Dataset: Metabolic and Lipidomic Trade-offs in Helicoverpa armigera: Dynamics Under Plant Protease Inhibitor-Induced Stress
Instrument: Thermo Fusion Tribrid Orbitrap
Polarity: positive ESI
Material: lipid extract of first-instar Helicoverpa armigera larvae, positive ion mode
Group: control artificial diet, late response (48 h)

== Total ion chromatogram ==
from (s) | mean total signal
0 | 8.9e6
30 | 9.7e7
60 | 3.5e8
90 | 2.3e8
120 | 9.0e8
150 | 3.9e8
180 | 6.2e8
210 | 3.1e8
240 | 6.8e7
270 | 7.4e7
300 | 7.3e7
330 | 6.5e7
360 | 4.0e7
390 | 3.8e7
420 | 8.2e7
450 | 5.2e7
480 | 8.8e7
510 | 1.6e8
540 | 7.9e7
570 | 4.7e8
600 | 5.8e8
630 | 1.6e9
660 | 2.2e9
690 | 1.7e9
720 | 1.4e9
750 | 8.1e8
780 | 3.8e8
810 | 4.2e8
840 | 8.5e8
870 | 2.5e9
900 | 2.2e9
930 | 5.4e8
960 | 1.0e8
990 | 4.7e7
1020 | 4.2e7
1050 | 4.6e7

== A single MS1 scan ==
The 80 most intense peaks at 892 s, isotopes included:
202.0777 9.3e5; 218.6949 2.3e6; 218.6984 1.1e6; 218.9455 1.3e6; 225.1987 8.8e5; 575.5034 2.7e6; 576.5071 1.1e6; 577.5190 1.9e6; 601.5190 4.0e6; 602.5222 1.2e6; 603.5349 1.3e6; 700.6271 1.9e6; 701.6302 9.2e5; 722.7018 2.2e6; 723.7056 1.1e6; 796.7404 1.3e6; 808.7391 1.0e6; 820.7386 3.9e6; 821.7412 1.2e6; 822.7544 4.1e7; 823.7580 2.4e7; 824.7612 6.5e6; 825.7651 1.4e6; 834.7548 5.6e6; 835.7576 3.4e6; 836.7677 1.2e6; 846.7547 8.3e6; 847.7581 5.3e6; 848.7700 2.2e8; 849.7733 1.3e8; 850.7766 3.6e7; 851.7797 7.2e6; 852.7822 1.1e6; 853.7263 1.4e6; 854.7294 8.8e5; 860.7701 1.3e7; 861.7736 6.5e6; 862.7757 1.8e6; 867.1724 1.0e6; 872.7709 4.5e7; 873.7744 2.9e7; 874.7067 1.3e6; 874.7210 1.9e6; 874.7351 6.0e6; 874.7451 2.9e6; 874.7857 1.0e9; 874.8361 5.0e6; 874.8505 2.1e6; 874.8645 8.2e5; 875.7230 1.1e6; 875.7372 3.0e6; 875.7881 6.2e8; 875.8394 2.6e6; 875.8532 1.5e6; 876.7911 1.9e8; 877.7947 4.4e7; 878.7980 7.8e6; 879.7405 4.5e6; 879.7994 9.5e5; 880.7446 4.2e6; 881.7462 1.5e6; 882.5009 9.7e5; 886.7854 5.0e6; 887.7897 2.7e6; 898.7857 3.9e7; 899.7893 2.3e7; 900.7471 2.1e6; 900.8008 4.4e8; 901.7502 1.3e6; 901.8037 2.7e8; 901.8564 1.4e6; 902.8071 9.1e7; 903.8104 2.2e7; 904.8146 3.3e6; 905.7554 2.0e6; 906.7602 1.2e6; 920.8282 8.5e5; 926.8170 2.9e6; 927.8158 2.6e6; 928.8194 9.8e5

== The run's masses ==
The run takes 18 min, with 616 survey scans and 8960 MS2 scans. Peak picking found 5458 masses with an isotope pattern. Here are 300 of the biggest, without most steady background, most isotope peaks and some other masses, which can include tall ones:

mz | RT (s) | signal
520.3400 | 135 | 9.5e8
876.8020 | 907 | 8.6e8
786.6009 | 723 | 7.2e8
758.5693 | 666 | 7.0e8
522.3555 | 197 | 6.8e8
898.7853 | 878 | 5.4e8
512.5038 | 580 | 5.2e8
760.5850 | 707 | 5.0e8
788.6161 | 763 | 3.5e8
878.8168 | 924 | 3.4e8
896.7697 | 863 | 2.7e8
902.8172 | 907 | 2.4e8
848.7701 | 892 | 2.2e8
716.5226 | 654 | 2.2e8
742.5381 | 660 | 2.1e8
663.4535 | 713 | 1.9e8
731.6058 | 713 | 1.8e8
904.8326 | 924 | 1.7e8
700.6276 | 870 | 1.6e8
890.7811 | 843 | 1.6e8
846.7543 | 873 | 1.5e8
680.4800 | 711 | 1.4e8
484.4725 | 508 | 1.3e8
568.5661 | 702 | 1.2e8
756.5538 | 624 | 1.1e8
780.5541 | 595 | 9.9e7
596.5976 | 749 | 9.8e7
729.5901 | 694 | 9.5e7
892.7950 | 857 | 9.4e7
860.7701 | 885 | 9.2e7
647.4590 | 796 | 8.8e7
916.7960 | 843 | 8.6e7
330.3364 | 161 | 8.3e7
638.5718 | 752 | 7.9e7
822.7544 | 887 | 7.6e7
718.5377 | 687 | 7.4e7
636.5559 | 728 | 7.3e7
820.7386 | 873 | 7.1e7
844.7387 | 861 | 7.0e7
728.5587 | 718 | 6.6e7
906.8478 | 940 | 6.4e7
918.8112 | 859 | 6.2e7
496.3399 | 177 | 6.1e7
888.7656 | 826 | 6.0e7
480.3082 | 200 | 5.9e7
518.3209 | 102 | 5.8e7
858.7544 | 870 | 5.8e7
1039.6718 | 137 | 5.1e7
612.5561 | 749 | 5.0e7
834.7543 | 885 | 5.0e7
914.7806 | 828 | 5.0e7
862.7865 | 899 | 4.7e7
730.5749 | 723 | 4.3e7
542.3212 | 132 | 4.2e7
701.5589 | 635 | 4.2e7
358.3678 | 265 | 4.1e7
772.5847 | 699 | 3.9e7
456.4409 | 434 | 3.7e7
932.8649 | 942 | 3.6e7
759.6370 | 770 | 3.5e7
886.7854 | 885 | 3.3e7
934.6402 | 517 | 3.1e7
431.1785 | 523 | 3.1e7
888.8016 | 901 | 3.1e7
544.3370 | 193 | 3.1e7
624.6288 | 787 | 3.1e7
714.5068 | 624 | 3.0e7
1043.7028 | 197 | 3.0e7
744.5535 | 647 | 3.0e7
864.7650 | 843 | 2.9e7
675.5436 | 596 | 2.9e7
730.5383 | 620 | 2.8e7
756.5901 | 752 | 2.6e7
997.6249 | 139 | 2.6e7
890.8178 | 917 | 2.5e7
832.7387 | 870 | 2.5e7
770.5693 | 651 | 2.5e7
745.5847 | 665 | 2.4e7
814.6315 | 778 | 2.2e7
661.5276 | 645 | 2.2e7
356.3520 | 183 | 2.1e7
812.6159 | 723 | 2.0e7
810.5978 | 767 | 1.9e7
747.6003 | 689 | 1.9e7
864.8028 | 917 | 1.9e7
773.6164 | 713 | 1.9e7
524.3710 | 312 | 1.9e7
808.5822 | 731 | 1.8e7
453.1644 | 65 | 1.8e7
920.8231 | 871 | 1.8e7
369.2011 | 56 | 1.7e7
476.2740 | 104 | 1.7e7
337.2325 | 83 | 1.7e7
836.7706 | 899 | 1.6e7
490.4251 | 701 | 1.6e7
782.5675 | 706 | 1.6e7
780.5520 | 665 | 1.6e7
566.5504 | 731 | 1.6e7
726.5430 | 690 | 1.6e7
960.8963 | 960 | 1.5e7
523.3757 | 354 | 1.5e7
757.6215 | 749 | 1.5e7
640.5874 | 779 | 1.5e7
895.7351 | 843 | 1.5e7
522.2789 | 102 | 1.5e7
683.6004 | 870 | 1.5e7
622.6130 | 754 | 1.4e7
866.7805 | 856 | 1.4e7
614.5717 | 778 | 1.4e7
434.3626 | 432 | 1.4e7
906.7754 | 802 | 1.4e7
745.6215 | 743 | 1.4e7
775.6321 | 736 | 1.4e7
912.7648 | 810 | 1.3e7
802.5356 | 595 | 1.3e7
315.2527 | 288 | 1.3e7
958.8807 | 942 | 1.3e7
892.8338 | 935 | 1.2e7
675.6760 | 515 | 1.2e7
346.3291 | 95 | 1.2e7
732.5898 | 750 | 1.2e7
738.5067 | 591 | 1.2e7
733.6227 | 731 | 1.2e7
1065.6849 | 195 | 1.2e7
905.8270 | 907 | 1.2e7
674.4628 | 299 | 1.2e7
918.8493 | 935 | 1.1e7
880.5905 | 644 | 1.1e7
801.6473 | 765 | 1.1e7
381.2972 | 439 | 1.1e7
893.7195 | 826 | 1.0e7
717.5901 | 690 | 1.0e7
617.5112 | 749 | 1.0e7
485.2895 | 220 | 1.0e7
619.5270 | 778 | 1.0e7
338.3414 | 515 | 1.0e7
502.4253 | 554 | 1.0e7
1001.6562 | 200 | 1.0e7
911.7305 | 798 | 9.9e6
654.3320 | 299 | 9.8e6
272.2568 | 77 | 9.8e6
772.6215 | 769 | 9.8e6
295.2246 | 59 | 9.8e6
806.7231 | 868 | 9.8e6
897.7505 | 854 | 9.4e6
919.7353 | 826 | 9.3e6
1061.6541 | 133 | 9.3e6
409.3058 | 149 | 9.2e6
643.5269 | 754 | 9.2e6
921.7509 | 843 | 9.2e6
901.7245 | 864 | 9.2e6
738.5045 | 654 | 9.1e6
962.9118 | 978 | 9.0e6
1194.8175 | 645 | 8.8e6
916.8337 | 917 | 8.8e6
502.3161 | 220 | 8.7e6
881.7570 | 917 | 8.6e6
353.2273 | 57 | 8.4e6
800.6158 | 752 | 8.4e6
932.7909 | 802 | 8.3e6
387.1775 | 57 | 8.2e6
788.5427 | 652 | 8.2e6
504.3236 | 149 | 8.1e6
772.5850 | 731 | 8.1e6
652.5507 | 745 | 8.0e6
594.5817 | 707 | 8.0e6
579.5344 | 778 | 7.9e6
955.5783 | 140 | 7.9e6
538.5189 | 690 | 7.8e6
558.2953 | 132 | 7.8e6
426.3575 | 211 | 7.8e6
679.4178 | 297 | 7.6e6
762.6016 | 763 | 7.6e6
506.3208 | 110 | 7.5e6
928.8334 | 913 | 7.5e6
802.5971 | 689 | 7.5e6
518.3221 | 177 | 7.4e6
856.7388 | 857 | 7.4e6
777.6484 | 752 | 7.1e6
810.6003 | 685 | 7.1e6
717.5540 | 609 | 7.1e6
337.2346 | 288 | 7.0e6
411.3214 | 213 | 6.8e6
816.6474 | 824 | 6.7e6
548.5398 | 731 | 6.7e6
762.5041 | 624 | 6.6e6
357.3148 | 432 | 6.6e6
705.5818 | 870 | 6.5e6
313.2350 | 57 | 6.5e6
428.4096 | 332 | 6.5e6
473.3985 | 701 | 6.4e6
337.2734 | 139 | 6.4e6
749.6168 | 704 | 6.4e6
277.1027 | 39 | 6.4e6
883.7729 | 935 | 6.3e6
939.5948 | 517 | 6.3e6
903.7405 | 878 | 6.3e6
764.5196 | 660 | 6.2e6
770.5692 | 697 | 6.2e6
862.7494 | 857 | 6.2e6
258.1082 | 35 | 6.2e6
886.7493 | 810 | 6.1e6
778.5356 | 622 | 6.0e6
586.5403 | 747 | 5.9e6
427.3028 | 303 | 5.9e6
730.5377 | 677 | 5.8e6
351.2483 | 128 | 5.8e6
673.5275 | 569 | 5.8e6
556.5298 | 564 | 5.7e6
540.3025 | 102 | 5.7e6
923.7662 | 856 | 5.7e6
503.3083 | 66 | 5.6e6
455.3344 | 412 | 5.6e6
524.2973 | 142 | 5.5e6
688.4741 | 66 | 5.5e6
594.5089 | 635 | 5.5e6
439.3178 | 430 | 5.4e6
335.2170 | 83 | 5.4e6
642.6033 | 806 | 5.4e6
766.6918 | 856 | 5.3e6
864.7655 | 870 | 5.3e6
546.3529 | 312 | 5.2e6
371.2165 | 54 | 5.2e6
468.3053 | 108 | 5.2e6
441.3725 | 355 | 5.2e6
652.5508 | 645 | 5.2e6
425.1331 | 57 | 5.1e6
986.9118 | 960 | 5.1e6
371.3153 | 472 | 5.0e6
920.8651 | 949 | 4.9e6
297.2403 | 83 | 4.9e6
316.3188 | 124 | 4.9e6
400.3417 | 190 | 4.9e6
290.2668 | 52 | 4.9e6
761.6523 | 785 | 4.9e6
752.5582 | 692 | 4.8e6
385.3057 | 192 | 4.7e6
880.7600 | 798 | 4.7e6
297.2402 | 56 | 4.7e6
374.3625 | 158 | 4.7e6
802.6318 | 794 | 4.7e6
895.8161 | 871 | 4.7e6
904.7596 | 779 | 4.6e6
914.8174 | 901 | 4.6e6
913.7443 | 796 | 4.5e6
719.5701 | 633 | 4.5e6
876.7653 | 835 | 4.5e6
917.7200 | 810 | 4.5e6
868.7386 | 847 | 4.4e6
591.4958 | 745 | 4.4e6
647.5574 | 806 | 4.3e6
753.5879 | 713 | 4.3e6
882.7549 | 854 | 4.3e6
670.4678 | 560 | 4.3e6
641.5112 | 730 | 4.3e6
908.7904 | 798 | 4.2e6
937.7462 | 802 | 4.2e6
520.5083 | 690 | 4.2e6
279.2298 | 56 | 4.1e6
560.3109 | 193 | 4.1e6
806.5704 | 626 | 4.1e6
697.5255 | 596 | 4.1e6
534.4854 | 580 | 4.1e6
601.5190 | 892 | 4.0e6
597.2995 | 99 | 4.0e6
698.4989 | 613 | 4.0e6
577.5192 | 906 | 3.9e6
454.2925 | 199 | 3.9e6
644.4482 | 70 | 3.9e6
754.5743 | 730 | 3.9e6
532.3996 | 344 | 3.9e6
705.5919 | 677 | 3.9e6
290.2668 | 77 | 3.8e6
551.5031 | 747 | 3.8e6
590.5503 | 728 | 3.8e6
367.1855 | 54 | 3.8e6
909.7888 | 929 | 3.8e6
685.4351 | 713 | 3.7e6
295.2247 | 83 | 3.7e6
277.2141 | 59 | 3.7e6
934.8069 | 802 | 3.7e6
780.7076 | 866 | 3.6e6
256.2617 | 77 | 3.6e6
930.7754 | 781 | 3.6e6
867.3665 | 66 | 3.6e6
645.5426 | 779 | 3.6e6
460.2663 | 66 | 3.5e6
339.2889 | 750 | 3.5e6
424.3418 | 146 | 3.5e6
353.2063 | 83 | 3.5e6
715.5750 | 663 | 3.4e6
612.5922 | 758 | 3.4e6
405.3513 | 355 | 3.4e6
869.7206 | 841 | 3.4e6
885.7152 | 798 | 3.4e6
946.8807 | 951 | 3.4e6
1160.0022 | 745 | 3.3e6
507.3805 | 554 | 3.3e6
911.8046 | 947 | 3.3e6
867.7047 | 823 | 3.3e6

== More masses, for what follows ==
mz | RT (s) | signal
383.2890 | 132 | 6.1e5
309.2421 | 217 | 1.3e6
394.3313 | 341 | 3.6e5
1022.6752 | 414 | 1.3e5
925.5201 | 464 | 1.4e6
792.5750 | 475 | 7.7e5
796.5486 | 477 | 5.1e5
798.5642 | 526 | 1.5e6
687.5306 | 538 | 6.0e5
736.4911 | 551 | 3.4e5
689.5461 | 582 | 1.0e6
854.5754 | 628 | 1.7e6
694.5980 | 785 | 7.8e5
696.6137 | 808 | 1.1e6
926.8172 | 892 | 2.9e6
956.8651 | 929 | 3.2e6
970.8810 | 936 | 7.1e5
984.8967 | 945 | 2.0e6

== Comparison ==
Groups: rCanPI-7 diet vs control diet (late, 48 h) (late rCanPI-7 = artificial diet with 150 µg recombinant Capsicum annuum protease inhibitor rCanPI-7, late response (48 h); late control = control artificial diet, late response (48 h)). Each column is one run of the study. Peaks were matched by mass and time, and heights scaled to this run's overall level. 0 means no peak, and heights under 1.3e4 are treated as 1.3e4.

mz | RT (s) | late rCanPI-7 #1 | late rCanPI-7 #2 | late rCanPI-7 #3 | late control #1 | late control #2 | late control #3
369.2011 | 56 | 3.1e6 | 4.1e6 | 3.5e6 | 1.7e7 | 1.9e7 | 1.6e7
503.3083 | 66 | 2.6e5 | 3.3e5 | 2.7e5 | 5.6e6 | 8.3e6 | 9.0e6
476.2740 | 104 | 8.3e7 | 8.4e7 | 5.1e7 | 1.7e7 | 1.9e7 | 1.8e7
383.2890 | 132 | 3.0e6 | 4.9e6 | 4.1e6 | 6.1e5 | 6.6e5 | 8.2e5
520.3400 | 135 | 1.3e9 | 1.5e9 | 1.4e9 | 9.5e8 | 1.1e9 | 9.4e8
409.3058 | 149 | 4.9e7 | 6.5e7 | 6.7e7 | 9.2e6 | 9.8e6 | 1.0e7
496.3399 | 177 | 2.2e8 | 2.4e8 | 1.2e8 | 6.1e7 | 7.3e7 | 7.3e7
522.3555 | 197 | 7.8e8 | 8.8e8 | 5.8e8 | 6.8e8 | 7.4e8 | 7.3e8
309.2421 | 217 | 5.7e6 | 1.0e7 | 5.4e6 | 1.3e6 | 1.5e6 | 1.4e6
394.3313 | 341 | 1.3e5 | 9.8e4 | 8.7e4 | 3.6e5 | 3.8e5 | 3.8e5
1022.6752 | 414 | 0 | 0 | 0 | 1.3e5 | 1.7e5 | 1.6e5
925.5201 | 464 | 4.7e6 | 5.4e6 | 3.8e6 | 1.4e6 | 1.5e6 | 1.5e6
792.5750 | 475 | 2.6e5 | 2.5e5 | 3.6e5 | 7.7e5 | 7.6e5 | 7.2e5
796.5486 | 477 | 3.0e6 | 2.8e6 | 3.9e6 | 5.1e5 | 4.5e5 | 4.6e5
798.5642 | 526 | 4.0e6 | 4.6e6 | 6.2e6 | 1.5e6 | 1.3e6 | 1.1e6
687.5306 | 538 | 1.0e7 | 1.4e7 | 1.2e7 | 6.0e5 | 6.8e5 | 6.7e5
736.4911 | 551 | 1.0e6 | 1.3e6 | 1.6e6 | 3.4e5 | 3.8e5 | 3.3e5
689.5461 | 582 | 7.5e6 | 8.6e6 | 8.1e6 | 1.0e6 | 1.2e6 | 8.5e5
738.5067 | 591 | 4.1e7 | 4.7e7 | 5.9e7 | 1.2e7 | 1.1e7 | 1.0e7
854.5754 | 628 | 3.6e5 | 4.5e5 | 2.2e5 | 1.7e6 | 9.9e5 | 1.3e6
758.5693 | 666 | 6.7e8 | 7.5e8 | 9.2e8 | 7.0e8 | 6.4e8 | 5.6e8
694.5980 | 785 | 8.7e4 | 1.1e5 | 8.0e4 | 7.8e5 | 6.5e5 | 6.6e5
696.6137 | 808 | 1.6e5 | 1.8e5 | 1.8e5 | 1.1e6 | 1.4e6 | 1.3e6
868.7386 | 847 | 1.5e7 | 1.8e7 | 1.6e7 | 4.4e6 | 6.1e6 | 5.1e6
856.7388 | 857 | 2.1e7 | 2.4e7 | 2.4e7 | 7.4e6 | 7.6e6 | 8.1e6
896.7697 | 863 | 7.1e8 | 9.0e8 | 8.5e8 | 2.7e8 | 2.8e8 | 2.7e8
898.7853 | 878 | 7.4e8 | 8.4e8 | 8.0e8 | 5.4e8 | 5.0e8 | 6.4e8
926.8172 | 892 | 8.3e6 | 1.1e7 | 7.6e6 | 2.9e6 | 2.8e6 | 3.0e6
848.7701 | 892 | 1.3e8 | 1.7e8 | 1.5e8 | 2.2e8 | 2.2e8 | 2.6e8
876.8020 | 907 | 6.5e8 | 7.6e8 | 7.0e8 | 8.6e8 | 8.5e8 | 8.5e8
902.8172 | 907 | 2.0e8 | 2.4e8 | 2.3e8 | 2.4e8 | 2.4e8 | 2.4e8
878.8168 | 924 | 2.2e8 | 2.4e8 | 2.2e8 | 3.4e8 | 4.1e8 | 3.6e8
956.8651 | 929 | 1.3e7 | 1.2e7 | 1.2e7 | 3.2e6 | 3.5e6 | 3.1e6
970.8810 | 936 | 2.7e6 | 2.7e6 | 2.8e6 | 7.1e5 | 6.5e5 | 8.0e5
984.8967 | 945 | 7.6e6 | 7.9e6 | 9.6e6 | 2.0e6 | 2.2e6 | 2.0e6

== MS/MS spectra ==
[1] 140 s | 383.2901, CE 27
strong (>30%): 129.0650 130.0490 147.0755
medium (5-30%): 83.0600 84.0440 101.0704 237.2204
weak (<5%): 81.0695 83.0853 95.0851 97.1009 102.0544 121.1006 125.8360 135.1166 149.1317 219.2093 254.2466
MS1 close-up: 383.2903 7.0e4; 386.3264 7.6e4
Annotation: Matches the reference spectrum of FA 16:1 amide of glutamine: C21H38N2O4, ion [M+H]+. The chain is known only by its carbons and double bonds. (N-acyl amide)

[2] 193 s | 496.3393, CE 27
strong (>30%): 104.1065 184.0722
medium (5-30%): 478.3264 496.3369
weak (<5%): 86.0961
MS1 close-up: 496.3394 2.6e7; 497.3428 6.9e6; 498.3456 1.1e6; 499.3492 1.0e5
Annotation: LPC 16:0, C24H50NO7P, [M+H]+; lysophosphatidylcholine by its class-specific fragments. The spectrum gives chain length, not branching or attachment site.

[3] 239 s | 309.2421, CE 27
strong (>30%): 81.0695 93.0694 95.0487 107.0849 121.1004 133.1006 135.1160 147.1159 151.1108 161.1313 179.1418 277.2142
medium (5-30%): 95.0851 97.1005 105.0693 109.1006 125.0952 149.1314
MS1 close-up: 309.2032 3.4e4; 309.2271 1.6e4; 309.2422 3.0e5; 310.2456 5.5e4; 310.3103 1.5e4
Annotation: Likely the lipid FA 18:3;O methyl ester (C19H32O3, [M+H]+). (p = 0.75)

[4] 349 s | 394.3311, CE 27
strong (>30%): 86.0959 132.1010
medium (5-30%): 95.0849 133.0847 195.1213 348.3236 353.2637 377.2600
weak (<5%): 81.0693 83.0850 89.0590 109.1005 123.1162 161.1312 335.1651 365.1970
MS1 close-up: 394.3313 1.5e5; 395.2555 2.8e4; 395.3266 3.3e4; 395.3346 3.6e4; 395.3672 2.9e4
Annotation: Likely the lipid FA 18:2 amide of leucine (C24H43NO3, [M+H]+). (p = 0.75)

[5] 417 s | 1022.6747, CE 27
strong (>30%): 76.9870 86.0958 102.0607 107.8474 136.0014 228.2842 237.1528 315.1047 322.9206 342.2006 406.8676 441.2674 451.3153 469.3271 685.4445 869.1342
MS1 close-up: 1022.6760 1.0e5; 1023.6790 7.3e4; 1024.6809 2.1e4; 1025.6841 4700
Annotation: [M+H]+ of C52H91N7O13; probably Surfactin B, CC(C)CCCCCCCCC1CC(=O)NC(CCC(=O)O)C(=O)NC(CC(C)C)C(=O)NC(CC(C)C)C(=O)NC(C(C)C)C(=O)NC(CC(=O)O)C(=O)NC(CC(C)C)C(=O)NC(CC(C)C)C(=O)O1 or a near isomer. (p = 0.80). Class: Peptidomimetics.
Ranked candidates for C52H91N7O13 [M+H]+: 0.44 Surfactin B, CC(C)CCCCCCCCC1CC(=O)NC(CCC(=O)O)C(=O)NC(CC(C)C)C(=O)NC(CC(C)C)C(=O)NC(C(C)C)C(=O)NC(CC(=O)O)C(=O)NC(CC(C)C)C(=O)NC(CC(C)C)C(=O)O1 | 0.07 Surfactin, CCCCCCCCCCCC1CC(=O)NC(CCC(=O)O)C(=O)NC(CC(C)C)C(=O)NC(CC(C)C)C(=O)NC(C(C)C)C(=O)NC(CC(=O)O)C(=O)NC(CC(C)C)C(=O)NC(CC(C)C)C(=O)O1 | 0.49 not listed

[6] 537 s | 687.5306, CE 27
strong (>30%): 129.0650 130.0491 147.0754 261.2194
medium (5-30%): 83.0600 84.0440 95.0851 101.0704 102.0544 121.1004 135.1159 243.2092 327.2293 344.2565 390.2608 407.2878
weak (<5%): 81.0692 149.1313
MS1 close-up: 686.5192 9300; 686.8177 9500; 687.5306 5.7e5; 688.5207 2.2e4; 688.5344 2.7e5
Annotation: [M+H]+ of C41H70N2O6; a weak lead is CCCCCC=CCC=CCCCCCCCC(=O)OC(C)CCCC=CCC=CCCCCCCCC(=O)NC(CCC(N)=O)C(=O)O or something close to it. (p = 0.52). Class: Carboxylic acids and derivatives.
Ranked candidates for C41H70N2O6 [M+H]+: 0.29 CCCCCC=CCC=CCCCCCCCC(=O)OC(C)CCCC=CCC=CCCCCCCCC(=O)NC(CCC(N)=O)C(=O)O | 0.04 CCCCCC=CCC=CCCCCCCCC(=O)OC(C=CCC=CCCCCC)CCCCCCC(=O)NC(CCC(N)=O)C(=O)O (in silico) | 0.67 not listed

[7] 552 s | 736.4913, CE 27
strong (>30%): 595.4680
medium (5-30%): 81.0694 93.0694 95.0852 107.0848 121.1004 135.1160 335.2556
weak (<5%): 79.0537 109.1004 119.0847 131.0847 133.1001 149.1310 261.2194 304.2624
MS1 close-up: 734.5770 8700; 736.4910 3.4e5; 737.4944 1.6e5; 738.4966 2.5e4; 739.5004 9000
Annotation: Fragments are those of a phosphatidylethanolamine. Mass fits PE 36:6, C41H70NO8P, as [M+H]+. Sum composition; the individual chains are not resolved.

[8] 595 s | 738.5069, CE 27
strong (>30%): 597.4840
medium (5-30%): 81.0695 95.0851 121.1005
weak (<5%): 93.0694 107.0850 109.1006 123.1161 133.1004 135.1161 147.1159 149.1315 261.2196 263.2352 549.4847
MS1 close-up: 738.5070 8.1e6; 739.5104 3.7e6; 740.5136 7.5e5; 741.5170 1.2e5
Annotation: Lipid: PE 36:5 (C41H72NO8P, [M+H]+).

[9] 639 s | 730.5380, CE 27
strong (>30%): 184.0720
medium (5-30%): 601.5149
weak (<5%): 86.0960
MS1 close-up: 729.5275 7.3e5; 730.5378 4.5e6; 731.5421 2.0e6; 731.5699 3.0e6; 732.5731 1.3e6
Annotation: Fragments are those of a phosphatidylcholine. Mass fits PC 32:2, C40H76NO8P, as [M+H]+.

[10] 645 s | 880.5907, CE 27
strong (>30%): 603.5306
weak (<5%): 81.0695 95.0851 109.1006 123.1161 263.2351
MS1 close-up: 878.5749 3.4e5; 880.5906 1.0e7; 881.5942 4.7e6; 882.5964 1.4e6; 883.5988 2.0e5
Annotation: Level 3: PI 36:2 | C45H83O13P | [M+NH4]+. Sum composition; the individual chains are not resolved.

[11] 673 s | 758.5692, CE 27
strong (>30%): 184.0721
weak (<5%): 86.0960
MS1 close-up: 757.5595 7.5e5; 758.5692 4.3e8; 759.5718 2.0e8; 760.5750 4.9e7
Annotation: [M+H]+ of PC 34:2, C42H80NO8P. (p = 0.99)

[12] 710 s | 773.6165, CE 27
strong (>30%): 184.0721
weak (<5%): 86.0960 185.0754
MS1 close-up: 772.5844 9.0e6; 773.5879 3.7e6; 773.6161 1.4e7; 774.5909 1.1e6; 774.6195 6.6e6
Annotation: Likely the lipid SM 38:2;O3 (C43H85N2O7P, [M+H]+). (p = 0.87)

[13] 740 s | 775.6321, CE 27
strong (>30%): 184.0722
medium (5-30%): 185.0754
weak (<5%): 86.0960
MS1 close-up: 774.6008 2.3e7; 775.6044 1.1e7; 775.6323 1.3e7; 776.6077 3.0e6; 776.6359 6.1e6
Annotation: Likely the lipid SM 38:1;O3 (C43H88N2O7P, [M]+). (p = 0.85)

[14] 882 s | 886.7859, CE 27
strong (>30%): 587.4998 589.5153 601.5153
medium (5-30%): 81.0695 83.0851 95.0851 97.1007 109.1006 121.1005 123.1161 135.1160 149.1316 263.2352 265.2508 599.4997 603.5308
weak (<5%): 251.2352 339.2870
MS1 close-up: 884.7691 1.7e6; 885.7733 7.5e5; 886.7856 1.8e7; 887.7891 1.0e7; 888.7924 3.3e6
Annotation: [M+NH4]+ of TG 53:4, C56H100O6 (rule-based lipid annotation). Sum composition; the individual chains are not resolved.

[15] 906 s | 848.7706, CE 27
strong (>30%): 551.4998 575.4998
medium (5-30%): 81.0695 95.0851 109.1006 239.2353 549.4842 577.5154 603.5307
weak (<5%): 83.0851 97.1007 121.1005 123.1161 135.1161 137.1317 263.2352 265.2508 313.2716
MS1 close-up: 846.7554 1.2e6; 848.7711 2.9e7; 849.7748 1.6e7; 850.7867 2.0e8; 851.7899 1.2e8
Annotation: [M+NH4]+ of TG 50:2, C53H98O6 (rule-based lipid annotation). Only the total of carbons and double bonds is known.

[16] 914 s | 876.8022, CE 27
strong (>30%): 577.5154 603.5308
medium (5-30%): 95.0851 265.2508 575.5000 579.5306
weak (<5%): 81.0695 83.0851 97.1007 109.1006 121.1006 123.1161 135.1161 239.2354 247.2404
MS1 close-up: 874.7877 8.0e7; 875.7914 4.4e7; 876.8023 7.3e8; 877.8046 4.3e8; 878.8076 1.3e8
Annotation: triacylglycerol; TG 52:2; C55H102O6; [M+NH4]+.

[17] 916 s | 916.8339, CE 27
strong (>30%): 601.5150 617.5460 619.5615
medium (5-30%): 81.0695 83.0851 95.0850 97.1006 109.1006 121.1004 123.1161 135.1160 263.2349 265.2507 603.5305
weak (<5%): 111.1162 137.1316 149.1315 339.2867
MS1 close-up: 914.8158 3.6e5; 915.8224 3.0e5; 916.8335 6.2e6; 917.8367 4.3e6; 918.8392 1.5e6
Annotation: triacylglycerol; TG 55:3; C58H106O6; [M+NH4]+.

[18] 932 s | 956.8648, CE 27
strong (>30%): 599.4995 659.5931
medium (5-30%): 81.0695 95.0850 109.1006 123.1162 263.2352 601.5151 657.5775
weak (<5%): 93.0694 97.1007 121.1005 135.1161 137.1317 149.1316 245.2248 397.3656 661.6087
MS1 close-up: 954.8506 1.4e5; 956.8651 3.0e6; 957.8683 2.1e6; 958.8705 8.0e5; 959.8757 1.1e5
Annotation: Lipid: TG 58:4 (C61H110O6, [M+NH4]+).

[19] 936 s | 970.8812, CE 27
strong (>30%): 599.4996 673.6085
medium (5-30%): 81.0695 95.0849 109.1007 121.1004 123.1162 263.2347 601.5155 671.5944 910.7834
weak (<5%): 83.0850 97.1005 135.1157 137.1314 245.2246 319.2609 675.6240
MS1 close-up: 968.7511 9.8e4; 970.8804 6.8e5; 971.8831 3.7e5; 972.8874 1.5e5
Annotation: Lipid: TG 59:4 (C62H112O6, [M+NH4]+). Sum composition; the individual chains are not resolved.

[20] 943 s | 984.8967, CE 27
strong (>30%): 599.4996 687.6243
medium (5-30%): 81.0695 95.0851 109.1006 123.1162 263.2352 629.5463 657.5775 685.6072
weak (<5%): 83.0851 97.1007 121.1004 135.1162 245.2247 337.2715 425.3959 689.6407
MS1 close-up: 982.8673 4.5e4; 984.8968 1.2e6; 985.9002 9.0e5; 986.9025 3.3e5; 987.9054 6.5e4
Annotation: Level 3: TG 60:4 | C63H114O6 | [M+NH4]+.

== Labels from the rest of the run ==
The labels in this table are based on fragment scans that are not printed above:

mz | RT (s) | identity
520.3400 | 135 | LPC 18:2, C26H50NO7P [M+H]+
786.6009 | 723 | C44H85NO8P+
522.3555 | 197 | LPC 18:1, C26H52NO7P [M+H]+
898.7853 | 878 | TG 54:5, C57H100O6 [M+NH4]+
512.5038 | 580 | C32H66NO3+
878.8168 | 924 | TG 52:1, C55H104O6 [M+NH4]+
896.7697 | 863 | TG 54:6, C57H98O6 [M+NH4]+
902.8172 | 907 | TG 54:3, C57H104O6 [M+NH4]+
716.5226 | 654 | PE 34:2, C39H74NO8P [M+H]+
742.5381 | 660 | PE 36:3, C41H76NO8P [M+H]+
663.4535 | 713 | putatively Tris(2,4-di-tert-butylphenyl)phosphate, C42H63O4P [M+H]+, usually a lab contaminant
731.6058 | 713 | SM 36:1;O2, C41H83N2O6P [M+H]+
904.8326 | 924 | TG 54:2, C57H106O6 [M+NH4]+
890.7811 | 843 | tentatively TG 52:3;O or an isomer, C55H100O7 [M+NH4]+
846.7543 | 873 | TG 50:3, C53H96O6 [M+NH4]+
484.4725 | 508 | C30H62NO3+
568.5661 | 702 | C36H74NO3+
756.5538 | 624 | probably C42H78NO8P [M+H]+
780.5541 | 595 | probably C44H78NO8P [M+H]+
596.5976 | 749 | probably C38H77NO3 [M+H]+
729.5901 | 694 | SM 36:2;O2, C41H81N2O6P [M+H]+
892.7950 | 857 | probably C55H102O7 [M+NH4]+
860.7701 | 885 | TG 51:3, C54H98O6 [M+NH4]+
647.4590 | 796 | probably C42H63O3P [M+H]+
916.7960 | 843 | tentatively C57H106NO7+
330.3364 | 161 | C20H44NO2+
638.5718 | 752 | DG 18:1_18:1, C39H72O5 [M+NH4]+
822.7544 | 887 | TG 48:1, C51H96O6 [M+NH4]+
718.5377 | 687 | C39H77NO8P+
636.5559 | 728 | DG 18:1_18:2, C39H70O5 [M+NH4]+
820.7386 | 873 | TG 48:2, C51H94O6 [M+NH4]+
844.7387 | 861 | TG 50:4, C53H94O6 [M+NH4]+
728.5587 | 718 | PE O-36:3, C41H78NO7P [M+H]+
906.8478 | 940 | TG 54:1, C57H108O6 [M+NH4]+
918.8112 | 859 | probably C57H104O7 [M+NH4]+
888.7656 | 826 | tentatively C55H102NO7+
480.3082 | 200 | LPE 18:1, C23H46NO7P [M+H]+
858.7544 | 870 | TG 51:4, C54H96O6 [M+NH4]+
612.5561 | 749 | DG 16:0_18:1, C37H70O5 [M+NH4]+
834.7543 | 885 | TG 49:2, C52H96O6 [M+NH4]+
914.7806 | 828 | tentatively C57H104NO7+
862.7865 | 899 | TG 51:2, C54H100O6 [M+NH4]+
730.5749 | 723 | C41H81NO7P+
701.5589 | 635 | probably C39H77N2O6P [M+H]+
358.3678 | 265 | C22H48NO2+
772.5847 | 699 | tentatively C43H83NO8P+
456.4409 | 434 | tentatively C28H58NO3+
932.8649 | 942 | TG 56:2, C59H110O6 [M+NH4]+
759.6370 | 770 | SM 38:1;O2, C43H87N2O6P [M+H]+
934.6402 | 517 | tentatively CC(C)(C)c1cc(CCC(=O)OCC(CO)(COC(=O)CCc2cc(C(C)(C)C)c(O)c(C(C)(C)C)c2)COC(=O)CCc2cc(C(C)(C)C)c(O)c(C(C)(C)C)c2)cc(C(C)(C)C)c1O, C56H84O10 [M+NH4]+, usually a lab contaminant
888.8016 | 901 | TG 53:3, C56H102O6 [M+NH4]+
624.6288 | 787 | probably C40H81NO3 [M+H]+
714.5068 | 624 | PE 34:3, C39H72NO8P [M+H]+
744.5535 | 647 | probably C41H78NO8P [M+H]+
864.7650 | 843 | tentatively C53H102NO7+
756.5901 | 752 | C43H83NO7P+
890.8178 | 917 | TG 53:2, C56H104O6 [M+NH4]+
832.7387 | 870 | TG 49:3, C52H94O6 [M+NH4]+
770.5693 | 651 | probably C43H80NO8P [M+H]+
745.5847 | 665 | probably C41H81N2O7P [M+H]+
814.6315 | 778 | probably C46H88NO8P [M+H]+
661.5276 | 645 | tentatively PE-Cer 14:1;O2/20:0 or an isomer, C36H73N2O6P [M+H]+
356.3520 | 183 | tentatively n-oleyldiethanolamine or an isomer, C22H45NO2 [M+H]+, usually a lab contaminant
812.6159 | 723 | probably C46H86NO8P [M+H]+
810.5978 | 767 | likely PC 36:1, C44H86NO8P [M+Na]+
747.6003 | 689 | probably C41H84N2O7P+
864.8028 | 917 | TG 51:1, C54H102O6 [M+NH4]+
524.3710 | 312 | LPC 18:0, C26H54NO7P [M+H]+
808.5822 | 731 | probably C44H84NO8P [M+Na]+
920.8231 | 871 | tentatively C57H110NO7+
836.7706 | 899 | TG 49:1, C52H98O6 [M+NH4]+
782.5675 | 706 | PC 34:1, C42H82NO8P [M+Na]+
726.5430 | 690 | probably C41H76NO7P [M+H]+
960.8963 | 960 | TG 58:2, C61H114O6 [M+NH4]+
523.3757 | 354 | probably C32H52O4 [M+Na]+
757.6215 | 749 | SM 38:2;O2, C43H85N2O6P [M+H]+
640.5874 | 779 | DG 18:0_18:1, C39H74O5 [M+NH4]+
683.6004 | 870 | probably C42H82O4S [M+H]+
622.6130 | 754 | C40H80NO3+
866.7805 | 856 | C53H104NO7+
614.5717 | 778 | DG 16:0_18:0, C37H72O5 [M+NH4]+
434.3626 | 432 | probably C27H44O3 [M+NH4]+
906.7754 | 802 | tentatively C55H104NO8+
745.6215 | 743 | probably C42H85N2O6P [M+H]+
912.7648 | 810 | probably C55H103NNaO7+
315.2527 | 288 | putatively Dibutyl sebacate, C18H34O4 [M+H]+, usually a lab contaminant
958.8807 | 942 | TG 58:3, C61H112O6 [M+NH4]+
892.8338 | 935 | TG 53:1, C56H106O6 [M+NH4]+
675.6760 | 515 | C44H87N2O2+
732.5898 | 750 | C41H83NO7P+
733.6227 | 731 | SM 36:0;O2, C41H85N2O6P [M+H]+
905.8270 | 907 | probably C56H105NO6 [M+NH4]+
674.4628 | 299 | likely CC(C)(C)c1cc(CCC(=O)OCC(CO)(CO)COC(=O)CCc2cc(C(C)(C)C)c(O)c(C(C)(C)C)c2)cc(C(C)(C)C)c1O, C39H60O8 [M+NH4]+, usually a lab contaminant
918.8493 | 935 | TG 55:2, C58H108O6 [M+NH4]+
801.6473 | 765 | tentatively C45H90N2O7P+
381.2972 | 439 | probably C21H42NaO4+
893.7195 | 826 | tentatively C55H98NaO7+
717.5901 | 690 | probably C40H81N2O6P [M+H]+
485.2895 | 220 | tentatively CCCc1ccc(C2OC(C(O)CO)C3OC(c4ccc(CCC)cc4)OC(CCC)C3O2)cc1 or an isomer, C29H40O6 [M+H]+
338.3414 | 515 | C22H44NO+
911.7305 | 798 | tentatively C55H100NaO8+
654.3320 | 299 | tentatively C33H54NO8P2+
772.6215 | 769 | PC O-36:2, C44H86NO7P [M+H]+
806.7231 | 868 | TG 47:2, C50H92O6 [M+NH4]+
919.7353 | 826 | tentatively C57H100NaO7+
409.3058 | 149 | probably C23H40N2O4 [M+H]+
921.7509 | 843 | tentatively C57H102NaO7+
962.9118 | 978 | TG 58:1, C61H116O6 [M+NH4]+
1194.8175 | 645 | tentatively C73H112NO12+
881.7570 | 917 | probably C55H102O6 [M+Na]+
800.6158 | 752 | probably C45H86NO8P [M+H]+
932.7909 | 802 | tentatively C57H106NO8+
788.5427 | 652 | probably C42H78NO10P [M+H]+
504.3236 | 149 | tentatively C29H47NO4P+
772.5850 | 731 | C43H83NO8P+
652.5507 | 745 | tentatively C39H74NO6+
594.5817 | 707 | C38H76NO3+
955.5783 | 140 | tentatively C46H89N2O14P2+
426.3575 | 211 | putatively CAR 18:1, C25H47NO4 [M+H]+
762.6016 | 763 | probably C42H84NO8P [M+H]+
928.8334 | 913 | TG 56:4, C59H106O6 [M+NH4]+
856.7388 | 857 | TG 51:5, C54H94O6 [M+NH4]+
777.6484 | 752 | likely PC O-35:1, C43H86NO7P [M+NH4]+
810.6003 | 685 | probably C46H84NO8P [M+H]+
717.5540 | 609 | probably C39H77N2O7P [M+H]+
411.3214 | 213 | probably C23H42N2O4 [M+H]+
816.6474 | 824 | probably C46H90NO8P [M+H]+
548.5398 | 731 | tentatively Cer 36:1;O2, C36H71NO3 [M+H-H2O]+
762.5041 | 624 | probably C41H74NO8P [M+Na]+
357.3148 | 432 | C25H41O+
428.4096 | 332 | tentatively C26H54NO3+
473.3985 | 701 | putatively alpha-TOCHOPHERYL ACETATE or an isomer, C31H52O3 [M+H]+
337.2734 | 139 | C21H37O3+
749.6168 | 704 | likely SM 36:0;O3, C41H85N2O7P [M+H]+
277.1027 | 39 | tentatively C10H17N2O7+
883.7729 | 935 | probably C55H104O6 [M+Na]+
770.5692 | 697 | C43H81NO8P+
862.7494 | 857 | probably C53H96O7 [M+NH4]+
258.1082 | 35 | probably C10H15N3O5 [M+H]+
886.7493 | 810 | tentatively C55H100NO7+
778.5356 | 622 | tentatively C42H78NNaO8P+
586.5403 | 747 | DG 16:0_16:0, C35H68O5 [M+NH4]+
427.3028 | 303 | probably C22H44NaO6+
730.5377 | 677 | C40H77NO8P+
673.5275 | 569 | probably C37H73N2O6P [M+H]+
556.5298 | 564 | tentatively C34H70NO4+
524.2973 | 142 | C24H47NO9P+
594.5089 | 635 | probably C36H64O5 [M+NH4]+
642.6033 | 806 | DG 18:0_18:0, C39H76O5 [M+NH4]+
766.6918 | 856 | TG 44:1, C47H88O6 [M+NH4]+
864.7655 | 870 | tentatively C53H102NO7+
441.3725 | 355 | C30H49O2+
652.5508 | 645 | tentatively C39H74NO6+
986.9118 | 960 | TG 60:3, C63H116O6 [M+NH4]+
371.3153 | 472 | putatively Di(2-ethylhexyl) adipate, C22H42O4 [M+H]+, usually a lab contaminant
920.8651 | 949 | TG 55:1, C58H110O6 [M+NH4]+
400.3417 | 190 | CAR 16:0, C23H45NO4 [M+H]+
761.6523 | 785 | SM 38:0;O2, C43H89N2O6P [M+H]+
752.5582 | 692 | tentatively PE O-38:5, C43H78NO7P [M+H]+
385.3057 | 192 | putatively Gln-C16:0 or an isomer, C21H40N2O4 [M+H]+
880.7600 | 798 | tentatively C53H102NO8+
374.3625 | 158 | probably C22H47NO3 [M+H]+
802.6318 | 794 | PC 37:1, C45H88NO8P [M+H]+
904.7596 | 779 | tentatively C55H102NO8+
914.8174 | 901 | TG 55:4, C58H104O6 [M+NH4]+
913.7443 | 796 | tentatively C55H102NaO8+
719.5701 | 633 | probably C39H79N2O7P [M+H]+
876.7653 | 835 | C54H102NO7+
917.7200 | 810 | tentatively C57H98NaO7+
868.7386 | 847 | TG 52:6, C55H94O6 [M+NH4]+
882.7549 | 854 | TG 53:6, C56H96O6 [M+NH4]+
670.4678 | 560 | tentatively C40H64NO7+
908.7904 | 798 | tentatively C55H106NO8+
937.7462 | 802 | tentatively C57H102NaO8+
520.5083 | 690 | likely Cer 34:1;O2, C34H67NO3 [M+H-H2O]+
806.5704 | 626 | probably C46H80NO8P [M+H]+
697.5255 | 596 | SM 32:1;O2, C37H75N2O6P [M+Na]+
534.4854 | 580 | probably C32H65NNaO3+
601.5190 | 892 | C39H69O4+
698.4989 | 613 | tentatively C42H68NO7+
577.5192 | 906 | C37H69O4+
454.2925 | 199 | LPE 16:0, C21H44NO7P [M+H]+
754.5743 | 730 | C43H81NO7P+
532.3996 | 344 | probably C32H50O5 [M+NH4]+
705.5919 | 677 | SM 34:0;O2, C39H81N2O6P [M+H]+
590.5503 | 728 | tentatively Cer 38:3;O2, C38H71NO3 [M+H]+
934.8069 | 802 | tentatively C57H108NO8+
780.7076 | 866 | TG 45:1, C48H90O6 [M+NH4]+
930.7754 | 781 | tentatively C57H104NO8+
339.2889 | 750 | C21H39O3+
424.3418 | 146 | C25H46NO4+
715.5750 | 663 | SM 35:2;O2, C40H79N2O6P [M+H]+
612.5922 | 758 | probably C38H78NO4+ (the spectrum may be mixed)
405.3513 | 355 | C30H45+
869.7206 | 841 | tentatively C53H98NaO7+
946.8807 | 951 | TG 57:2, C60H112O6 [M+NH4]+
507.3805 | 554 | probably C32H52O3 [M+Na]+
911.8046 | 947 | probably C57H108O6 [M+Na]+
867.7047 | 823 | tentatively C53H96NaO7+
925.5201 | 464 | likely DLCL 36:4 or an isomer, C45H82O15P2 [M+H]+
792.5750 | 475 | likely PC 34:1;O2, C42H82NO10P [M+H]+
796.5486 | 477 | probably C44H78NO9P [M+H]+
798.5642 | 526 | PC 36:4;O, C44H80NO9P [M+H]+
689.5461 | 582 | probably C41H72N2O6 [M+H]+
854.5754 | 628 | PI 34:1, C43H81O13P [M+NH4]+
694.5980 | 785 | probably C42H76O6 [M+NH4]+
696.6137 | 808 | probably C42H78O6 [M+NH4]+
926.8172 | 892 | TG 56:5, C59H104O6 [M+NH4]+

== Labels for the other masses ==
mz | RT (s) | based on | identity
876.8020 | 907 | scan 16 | TG 52:2, C55H102O6 [M+NH4]+
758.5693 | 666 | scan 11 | PC 34:2, C42H80NO8P [M+H]+
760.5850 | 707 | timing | probably [M+H]+ of the molecule that gives 782.5675 (PC 34:1)
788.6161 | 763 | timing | probably [M+H]+ of the molecule that gives 810.5978 (likely PC 36:1)
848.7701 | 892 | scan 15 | TG 50:2, C53H98O6 [M+NH4]+
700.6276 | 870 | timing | probably [M+NH4]+ of the molecule that gives 683.6004 (C42H82O4S)
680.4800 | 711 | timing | probably [M+NH4]+ of the molecule that gives 663.4535 (putatively Tris(2,4-di-tert-butylphenyl)phosphate), usually a lab contaminant
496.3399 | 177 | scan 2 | LPC 16:0, C24H50NO7P [M+H]+
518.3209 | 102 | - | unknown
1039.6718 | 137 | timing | probably [2M+H]+ of the molecule that gives 520.3400 (LPC 18:2)
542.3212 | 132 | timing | probably [M+Na]+ of the molecule that gives 520.3400 (LPC 18:2)
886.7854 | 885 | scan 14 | TG 53:4, C56H100O6 [M+NH4]+
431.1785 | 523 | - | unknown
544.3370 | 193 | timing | probably [M+Na]+ of the molecule that gives 522.3555 (LPC 18:1)
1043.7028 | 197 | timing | probably [2M+H]+ of the molecule that gives 522.3555 (LPC 18:1)
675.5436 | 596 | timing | probably [M+H]+ of the molecule that gives 697.5255 (SM 32:1;O2)
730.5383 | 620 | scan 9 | PC 32:2, C40H76NO8P [M+H]+
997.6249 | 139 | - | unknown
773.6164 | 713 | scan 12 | likely SM 38:2;O3, C43H85N2O7P [M+H]+
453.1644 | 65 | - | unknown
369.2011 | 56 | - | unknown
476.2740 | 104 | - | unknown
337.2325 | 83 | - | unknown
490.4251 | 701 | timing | probably [M+NH4]+ of the molecule that gives 473.3985 (putatively alpha-TOCHOPHERYL ACETATE or an isomer)
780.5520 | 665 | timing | probably [M+Na]+ of the molecule that gives 758.5693 (PC 34:2)
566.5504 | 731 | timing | probably [M+H]+ of the molecule that gives 548.5398 (tentatively Cer 36:1;O2)
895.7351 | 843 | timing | probably [M+Na]+ of the molecule that gives 890.7811 (tentatively TG 52:3;O or an isomer)
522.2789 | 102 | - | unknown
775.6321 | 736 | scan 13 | likely SM 38:1;O3, C43H88N2O7P [M]+
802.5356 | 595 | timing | probably [M+Na]+ of the molecule that gives 780.5541 (C44H78NO8P)
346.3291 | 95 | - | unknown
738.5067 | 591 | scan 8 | PE 36:5, C41H72NO8P [M+H]+
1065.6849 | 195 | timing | probably [2M+Na]+ of the molecule that gives 522.3555 (LPC 18:1)
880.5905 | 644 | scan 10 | PI 36:2, C45H83O13P [M+NH4]+
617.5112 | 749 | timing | probably [M+Na]+ of the molecule that gives 612.5561 (DG 16:0_18:1)
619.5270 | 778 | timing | probably [M+Na]+ of the molecule that gives 614.5717 (DG 16:0_18:0)
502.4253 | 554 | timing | probably [M+NH4]+ of the molecule that gives 507.3805 (C32H52O3)
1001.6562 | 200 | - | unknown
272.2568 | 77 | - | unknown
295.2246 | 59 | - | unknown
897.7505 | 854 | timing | probably [M+Na]+ of the molecule that gives 892.7950 (C55H102O7)
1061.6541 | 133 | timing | probably [2M+Na]+ of the molecule that gives 520.3400 (LPC 18:2)
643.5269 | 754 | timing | probably [M+Na]+ of the molecule that gives 638.5718 (DG 18:1_18:1)
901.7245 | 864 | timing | probably [M+Na]+ of the molecule that gives 896.7697 (TG 54:6)
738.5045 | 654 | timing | probably [M+Na]+ of the molecule that gives 716.5226 (PE 34:2)
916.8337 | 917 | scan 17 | TG 55:3, C58H106O6 [M+NH4]+
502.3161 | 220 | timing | probably [M+NH4]+ of the molecule that gives 485.2895 (C29H40O6)
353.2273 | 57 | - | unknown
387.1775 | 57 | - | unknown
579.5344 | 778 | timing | probably [M+H-H2O]+ of the molecule that gives 614.5717 (DG 16:0_18:0)
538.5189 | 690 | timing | probably [M+H]+ of the molecule that gives 520.5083 (likely Cer 34:1;O2)
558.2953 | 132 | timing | probably [M+K]+ of the molecule that gives 520.3400 (LPC 18:2)
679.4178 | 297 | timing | probably [M+Na]+ of the molecule that gives 674.4628 (C39H60O8), usually a lab contaminant
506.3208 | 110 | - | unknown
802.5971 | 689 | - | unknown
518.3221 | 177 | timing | probably [M+Na]+ of the molecule that gives 496.3399 (LPC 16:0)
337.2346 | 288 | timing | probably [M+Na]+ of the molecule that gives 315.2527 (putatively Dibutyl sebacate), usually a lab contaminant
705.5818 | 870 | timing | probably [M+Na]+ of the molecule that gives 683.6004 (C42H82O4S)
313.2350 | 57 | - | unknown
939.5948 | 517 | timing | probably [M+Na]+ of the molecule that gives 934.6402 (C56H84O10), usually a lab contaminant
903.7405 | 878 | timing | probably [M+Na]+ of the molecule that gives 898.7853 (TG 54:5)
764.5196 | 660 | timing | probably [M+Na]+ of the molecule that gives 742.5381 (PE 36:3)
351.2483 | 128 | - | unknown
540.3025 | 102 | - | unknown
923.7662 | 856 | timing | probably [M+Na]+ of the molecule that gives 918.8112 (C57H104O7)
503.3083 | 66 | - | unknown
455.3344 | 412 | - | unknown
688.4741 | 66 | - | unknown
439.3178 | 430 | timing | probably [M+Na]+ of the molecule that gives 434.3626 (C27H44O3)
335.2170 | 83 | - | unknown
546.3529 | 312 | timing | probably [M+Na]+ of the molecule that gives 524.3710 (LPC 18:0)
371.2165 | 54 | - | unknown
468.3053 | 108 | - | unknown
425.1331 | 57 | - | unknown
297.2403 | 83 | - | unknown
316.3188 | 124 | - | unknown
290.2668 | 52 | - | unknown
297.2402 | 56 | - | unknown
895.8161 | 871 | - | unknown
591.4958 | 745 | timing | probably [M+Na]+ of the molecule that gives 586.5403 (DG 16:0_16:0)
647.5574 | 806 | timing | probably [M+Na]+ of the molecule that gives 642.6033 (DG 18:0_18:0)
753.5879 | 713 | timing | probably [M+Na]+ of the molecule that gives 731.6058 (SM 36:1;O2)
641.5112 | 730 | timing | probably [M+Na]+ of the molecule that gives 636.5559 (DG 18:1_18:2)
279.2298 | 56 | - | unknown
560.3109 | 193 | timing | probably [M+K]+ of the molecule that gives 522.3555 (LPC 18:1)
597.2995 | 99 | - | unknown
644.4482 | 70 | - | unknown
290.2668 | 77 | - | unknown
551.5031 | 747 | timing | probably [M+H-H2O]+ of the molecule that gives 586.5403 (DG 16:0_16:0)
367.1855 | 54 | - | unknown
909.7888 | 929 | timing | probably [M+Na]+ of the molecule that gives 904.8326 (TG 54:2)
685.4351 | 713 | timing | probably [M+Na]+ of the molecule that gives 663.4535 (putatively Tris(2,4-di-tert-butylphenyl)phosphate), usually a lab contaminant
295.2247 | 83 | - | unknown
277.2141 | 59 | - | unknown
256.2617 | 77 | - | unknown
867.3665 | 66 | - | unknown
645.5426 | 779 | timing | probably [M+Na]+ of the molecule that gives 640.5874 (DG 18:0_18:1)
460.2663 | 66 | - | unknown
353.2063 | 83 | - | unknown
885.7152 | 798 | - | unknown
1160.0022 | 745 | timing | probably [2M+Na]+ of the molecule that gives 586.5403 (DG 16:0_16:0)
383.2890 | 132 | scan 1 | putatively FA 16:1 amide of glutamine, C21H38N2O4 [M+H]+
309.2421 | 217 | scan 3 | likely FA 18:3;O methyl ester, C19H32O3 [M+H]+
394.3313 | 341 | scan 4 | likely FA 18:2 amide of leucine, C24H43NO3 [M+H]+
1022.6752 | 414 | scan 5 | likely Surfactin B or an isomer, C52H91N7O13 [M+H]+
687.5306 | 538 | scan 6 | tentatively CCCCCC=CCC=CCCCCCCCC(=O)OC(C)CCCC=CCC=CCCCCCCCC(=O)NC(CCC(N)=O)C(=O)O or an isomer, C41H70N2O6 [M+H]+
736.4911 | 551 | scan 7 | PE 36:6, C41H70NO8P [M+H]+
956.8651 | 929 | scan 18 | TG 58:4, C61H110O6 [M+NH4]+
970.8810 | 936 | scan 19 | TG 59:4, C62H112O6 [M+NH4]+
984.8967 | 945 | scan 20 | TG 60:4, C63H114O6 [M+NH4]+

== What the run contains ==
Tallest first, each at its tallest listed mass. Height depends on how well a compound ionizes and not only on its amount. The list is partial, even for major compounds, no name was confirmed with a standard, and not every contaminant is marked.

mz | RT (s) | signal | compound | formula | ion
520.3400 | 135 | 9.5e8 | LPC 18:2 | C26H50NO7P | [M+H]+
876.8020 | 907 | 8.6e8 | TG 52:2 | C55H102O6 | [M+NH4]+
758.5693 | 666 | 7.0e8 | PC 34:2 | C42H80NO8P | [M+H]+
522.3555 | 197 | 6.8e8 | LPC 18:1 | C26H52NO7P | [M+H]+
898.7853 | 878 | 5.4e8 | TG 54:5 | C57H100O6 | [M+NH4]+
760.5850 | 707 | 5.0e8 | PC 34:1 | C42H82NO8P | probably [M+H]+
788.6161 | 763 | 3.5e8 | likely PC 36:1 | C44H86NO8P | probably [M+H]+
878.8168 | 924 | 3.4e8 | TG 52:1 | C55H104O6 | [M+NH4]+
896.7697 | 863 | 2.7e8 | TG 54:6 | C57H98O6 | [M+NH4]+
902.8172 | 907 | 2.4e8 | TG 54:3 | C57H104O6 | [M+NH4]+
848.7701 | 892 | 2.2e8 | TG 50:2 | C53H98O6 | [M+NH4]+
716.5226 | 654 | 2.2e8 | PE 34:2 | C39H74NO8P | [M+H]+
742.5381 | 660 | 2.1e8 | PE 36:3 | C41H76NO8P | [M+H]+
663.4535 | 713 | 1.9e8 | putatively Tris(2,4-di-tert-butylphenyl)phosphate, usually a lab contaminant | C42H63O4P | [M+H]+
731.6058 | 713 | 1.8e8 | SM 36:1;O2 | C41H83N2O6P | [M+H]+
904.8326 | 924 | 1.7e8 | TG 54:2 | C57H106O6 | [M+NH4]+
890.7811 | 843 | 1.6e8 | tentatively TG 52:3;O or an isomer | C55H100O7 | [M+NH4]+
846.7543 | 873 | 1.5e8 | TG 50:3 | C53H96O6 | [M+NH4]+
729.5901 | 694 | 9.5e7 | SM 36:2;O2 | C41H81N2O6P | [M+H]+
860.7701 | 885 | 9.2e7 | TG 51:3 | C54H98O6 | [M+NH4]+
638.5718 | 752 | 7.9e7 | DG 18:1_18:1 | C39H72O5 | [M+NH4]+
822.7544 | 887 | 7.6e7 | TG 48:1 | C51H96O6 | [M+NH4]+
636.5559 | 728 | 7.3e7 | DG 18:1_18:2 | C39H70O5 | [M+NH4]+
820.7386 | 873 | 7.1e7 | TG 48:2 | C51H94O6 | [M+NH4]+
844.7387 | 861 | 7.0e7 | TG 50:4 | C53H94O6 | [M+NH4]+
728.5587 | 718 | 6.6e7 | PE O-36:3 | C41H78NO7P | [M+H]+
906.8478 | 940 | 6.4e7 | TG 54:1 | C57H108O6 | [M+NH4]+
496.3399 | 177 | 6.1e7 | LPC 16:0 | C24H50NO7P | [M+H]+
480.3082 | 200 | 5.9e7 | LPE 18:1 | C23H46NO7P | [M+H]+
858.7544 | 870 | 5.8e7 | TG 51:4 | C54H96O6 | [M+NH4]+
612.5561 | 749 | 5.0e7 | DG 16:0_18:1 | C37H70O5 | [M+NH4]+
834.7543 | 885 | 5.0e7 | TG 49:2 | C52H96O6 | [M+NH4]+
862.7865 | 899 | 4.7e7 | TG 51:2 | C54H100O6 | [M+NH4]+
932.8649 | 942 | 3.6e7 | TG 56:2 | C59H110O6 | [M+NH4]+
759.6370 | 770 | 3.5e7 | SM 38:1;O2 | C43H87N2O6P | [M+H]+
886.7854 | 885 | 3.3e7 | TG 53:4 | C56H100O6 | [M+NH4]+
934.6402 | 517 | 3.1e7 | tentatively CC(C)(C)c1cc(CCC(=O)OCC(CO)(COC(=O)CCc2cc(C(C)(C)C)c(O)c(C(C)(C)C)c2)COC(=O)CCc2cc(C(C)(C)C)c(O)c(C(C)(C)C)c2)cc(C(C)(C)C)c1O, usually a lab contaminant | C56H84O10 | [M+NH4]+
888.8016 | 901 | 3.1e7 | TG 53:3 | C56H102O6 | [M+NH4]+
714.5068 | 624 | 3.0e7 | PE 34:3 | C39H72NO8P | [M+H]+
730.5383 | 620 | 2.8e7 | PC 32:2 | C40H76NO8P | [M+H]+
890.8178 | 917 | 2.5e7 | TG 53:2 | C56H104O6 | [M+NH4]+
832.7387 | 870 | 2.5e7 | TG 49:3 | C52H94O6 | [M+NH4]+
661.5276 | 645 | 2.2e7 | tentatively PE-Cer 14:1;O2/20:0 or an isomer | C36H73N2O6P | [M+H]+
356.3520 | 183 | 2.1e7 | tentatively n-oleyldiethanolamine or an isomer, usually a lab contaminant | C22H45NO2 | [M+H]+
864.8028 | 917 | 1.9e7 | TG 51:1 | C54H102O6 | [M+NH4]+
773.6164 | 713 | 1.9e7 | likely SM 38:2;O3 | C43H85N2O7P | [M+H]+
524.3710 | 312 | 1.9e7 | LPC 18:0 | C26H54NO7P | [M+H]+
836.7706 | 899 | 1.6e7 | TG 49:1 | C52H98O6 | [M+NH4]+
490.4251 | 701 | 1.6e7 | putatively alpha-TOCHOPHERYL ACETATE or an isomer | C31H52O3 | probably [M+NH4]+
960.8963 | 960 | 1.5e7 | TG 58:2 | C61H114O6 | [M+NH4]+
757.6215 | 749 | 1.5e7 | SM 38:2;O2 | C43H85N2O6P | [M+H]+
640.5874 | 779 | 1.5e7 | DG 18:0_18:1 | C39H74O5 | [M+NH4]+
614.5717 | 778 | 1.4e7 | DG 16:0_18:0 | C37H72O5 | [M+NH4]+
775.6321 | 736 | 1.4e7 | likely SM 38:1;O3 | C43H88N2O7P | [M]+
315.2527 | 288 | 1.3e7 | putatively Dibutyl sebacate, usually a lab contaminant | C18H34O4 | [M+H]+
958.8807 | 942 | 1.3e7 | TG 58:3 | C61H112O6 | [M+NH4]+
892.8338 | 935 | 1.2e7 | TG 53:1 | C56H106O6 | [M+NH4]+
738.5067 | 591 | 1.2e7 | PE 36:5 | C41H72NO8P | [M+H]+
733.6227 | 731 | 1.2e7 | SM 36:0;O2 | C41H85N2O6P | [M+H]+
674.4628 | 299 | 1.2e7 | likely CC(C)(C)c1cc(CCC(=O)OCC(CO)(CO)COC(=O)CCc2cc(C(C)(C)C)c(O)c(C(C)(C)C)c2)cc(C(C)(C)C)c1O, usually a lab contaminant | C39H60O8 | [M+NH4]+
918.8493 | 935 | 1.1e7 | TG 55:2 | C58H108O6 | [M+NH4]+
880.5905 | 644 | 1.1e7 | PI 36:2 | C45H83O13P | [M+NH4]+
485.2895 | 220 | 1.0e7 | tentatively CCCc1ccc(C2OC(C(O)CO)C3OC(c4ccc(CCC)cc4)OC(CCC)C3O2)cc1 or an isomer | C29H40O6 | [M+H]+
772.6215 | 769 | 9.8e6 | PC O-36:2 | C44H86NO7P | [M+H]+
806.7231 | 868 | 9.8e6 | TG 47:2 | C50H92O6 | [M+NH4]+
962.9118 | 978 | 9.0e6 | TG 58:1 | C61H116O6 | [M+NH4]+
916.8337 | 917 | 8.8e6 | TG 55:3 | C58H106O6 | [M+NH4]+
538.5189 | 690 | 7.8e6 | likely Cer 34:1;O2 | C34H67NO3 | probably [M+H]+
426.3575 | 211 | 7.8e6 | putatively CAR 18:1 | C25H47NO4 | [M+H]+
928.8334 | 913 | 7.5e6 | TG 56:4 | C59H106O6 | [M+NH4]+

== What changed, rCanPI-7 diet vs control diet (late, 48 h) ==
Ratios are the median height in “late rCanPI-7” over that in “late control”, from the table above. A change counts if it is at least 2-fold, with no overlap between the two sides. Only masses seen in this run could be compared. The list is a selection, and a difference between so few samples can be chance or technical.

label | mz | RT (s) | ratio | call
tentatively CCCCCC=CCC=CCCCCCCCC(=O)OC(C)CCCC=CCC=CCCCCCCCC(=O)NC(CCC(N)=O)C(=O)O or an isomer, C41H70N2O6 [M+H]+ | 687.5306 | 538 | 18 | up in late rCanPI-7
probably C41H72N2O6 [M+H]+ | 689.5461 | 582 | 8.1 | up in late rCanPI-7
probably C23H40N2O4 [M+H]+ | 409.3058 | 149 | 6.6 | up in late rCanPI-7
probably C44H78NO9P [M+H]+ | 796.5486 | 477 | 6.5 | up in late rCanPI-7
putatively FA 16:1 amide of glutamine, C21H38N2O4 [M+H]+ | 383.2890 | 132 | 6.2 | up in late rCanPI-7
unknown | 476.2740 | 104 | 4.6 | up in late rCanPI-7
PE 36:5, C41H72NO8P [M+H]+ | 738.5067 | 591 | 4.3 | up in late rCanPI-7
likely FA 18:3;O methyl ester, C19H32O3 [M+H]+ | 309.2421 | 217 | 4.1 | up in late rCanPI-7
TG 60:4, C63H114O6 [M+NH4]+ | 984.8967 | 945 | 3.95 | up in late rCanPI-7
PE 36:6, C41H70NO8P [M+H]+ | 736.4911 | 551 | 3.8 | up in late rCanPI-7
TG 59:4, C62H112O6 [M+NH4]+ | 970.8810 | 936 | 3.8 | up in late rCanPI-7
TG 58:4, C61H110O6 [M+NH4]+ | 956.8651 | 929 | 3.8 | up in late rCanPI-7
PC 36:4;O, C44H80NO9P [M+H]+ | 798.5642 | 526 | 3.5 | up in late rCanPI-7
TG 51:5, C54H94O6 [M+NH4]+ | 856.7388 | 857 | 3.2 | up in late rCanPI-7
TG 54:6, C57H98O6 [M+NH4]+ | 896.7697 | 863 | 3.1 | up in late rCanPI-7
TG 52:6, C55H94O6 [M+NH4]+ | 868.7386 | 847 | 3.1 | up in late rCanPI-7
likely DLCL 36:4 or an isomer, C45H82O15P2 [M+H]+ | 925.5201 | 464 | 3.1 | up in late rCanPI-7
LPC 16:0, C24H50NO7P [M+H]+ | 496.3399 | 177 | 3 | up in late rCanPI-7
TG 56:5, C59H104O6 [M+NH4]+ | 926.8172 | 892 | 2.9 | up in late rCanPI-7
TG 54:5, C57H100O6 [M+NH4]+ | 898.7853 | 878 | 1.48 | no clear difference
LPC 18:2, C26H50NO7P [M+H]+ | 520.3400 | 135 | 1.47 | no clear difference
PC 34:2, C42H80NO8P [M+H]+ | 758.5693 | 666 | 1.2 | no clear difference
LPC 18:1, C26H52NO7P [M+H]+ | 522.3555 | 197 | 1.1 | no clear difference
TG 54:3, C57H104O6 [M+NH4]+ | 902.8172 | 907 | 0.96 | no clear difference
TG 52:2, C55H102O6 [M+NH4]+ | 876.8020 | 907 | 0.82 | no clear difference
TG 50:2, C53H98O6 [M+NH4]+ | 848.7701 | 892 | 0.68 | no clear difference
TG 52:1, C55H104O6 [M+NH4]+ | 878.8168 | 924 | 0.61 | no clear difference
likely PC 34:1;O2, C42H82NO10P [M+H]+ | 792.5750 | 475 | 0.34 | down in late rCanPI-7
PI 34:1, C43H81O13P [M+NH4]+ | 854.5754 | 628 | 0.28 | down in late rCanPI-7
likely FA 18:2 amide of leucine, C24H43NO3 [M+H]+ | 394.3313 | 341 | 0.26 | down in late rCanPI-7
unknown | 369.2011 | 56 | 0.21 | down in late rCanPI-7
probably C42H78O6 [M+NH4]+ | 696.6137 | 808 | 0.14 | down in late rCanPI-7
probably C42H76O6 [M+NH4]+ | 694.5980 | 785 | 0.13 | down in late rCanPI-7
likely Surfactin B or an isomer, C52H91N7O13 [M+H]+ | 1022.6752 | 414 | under 0.081 | down in late rCanPI-7, where it was not detected
unknown | 503.3083 | 66 | 0.033 | down in late rCanPI-7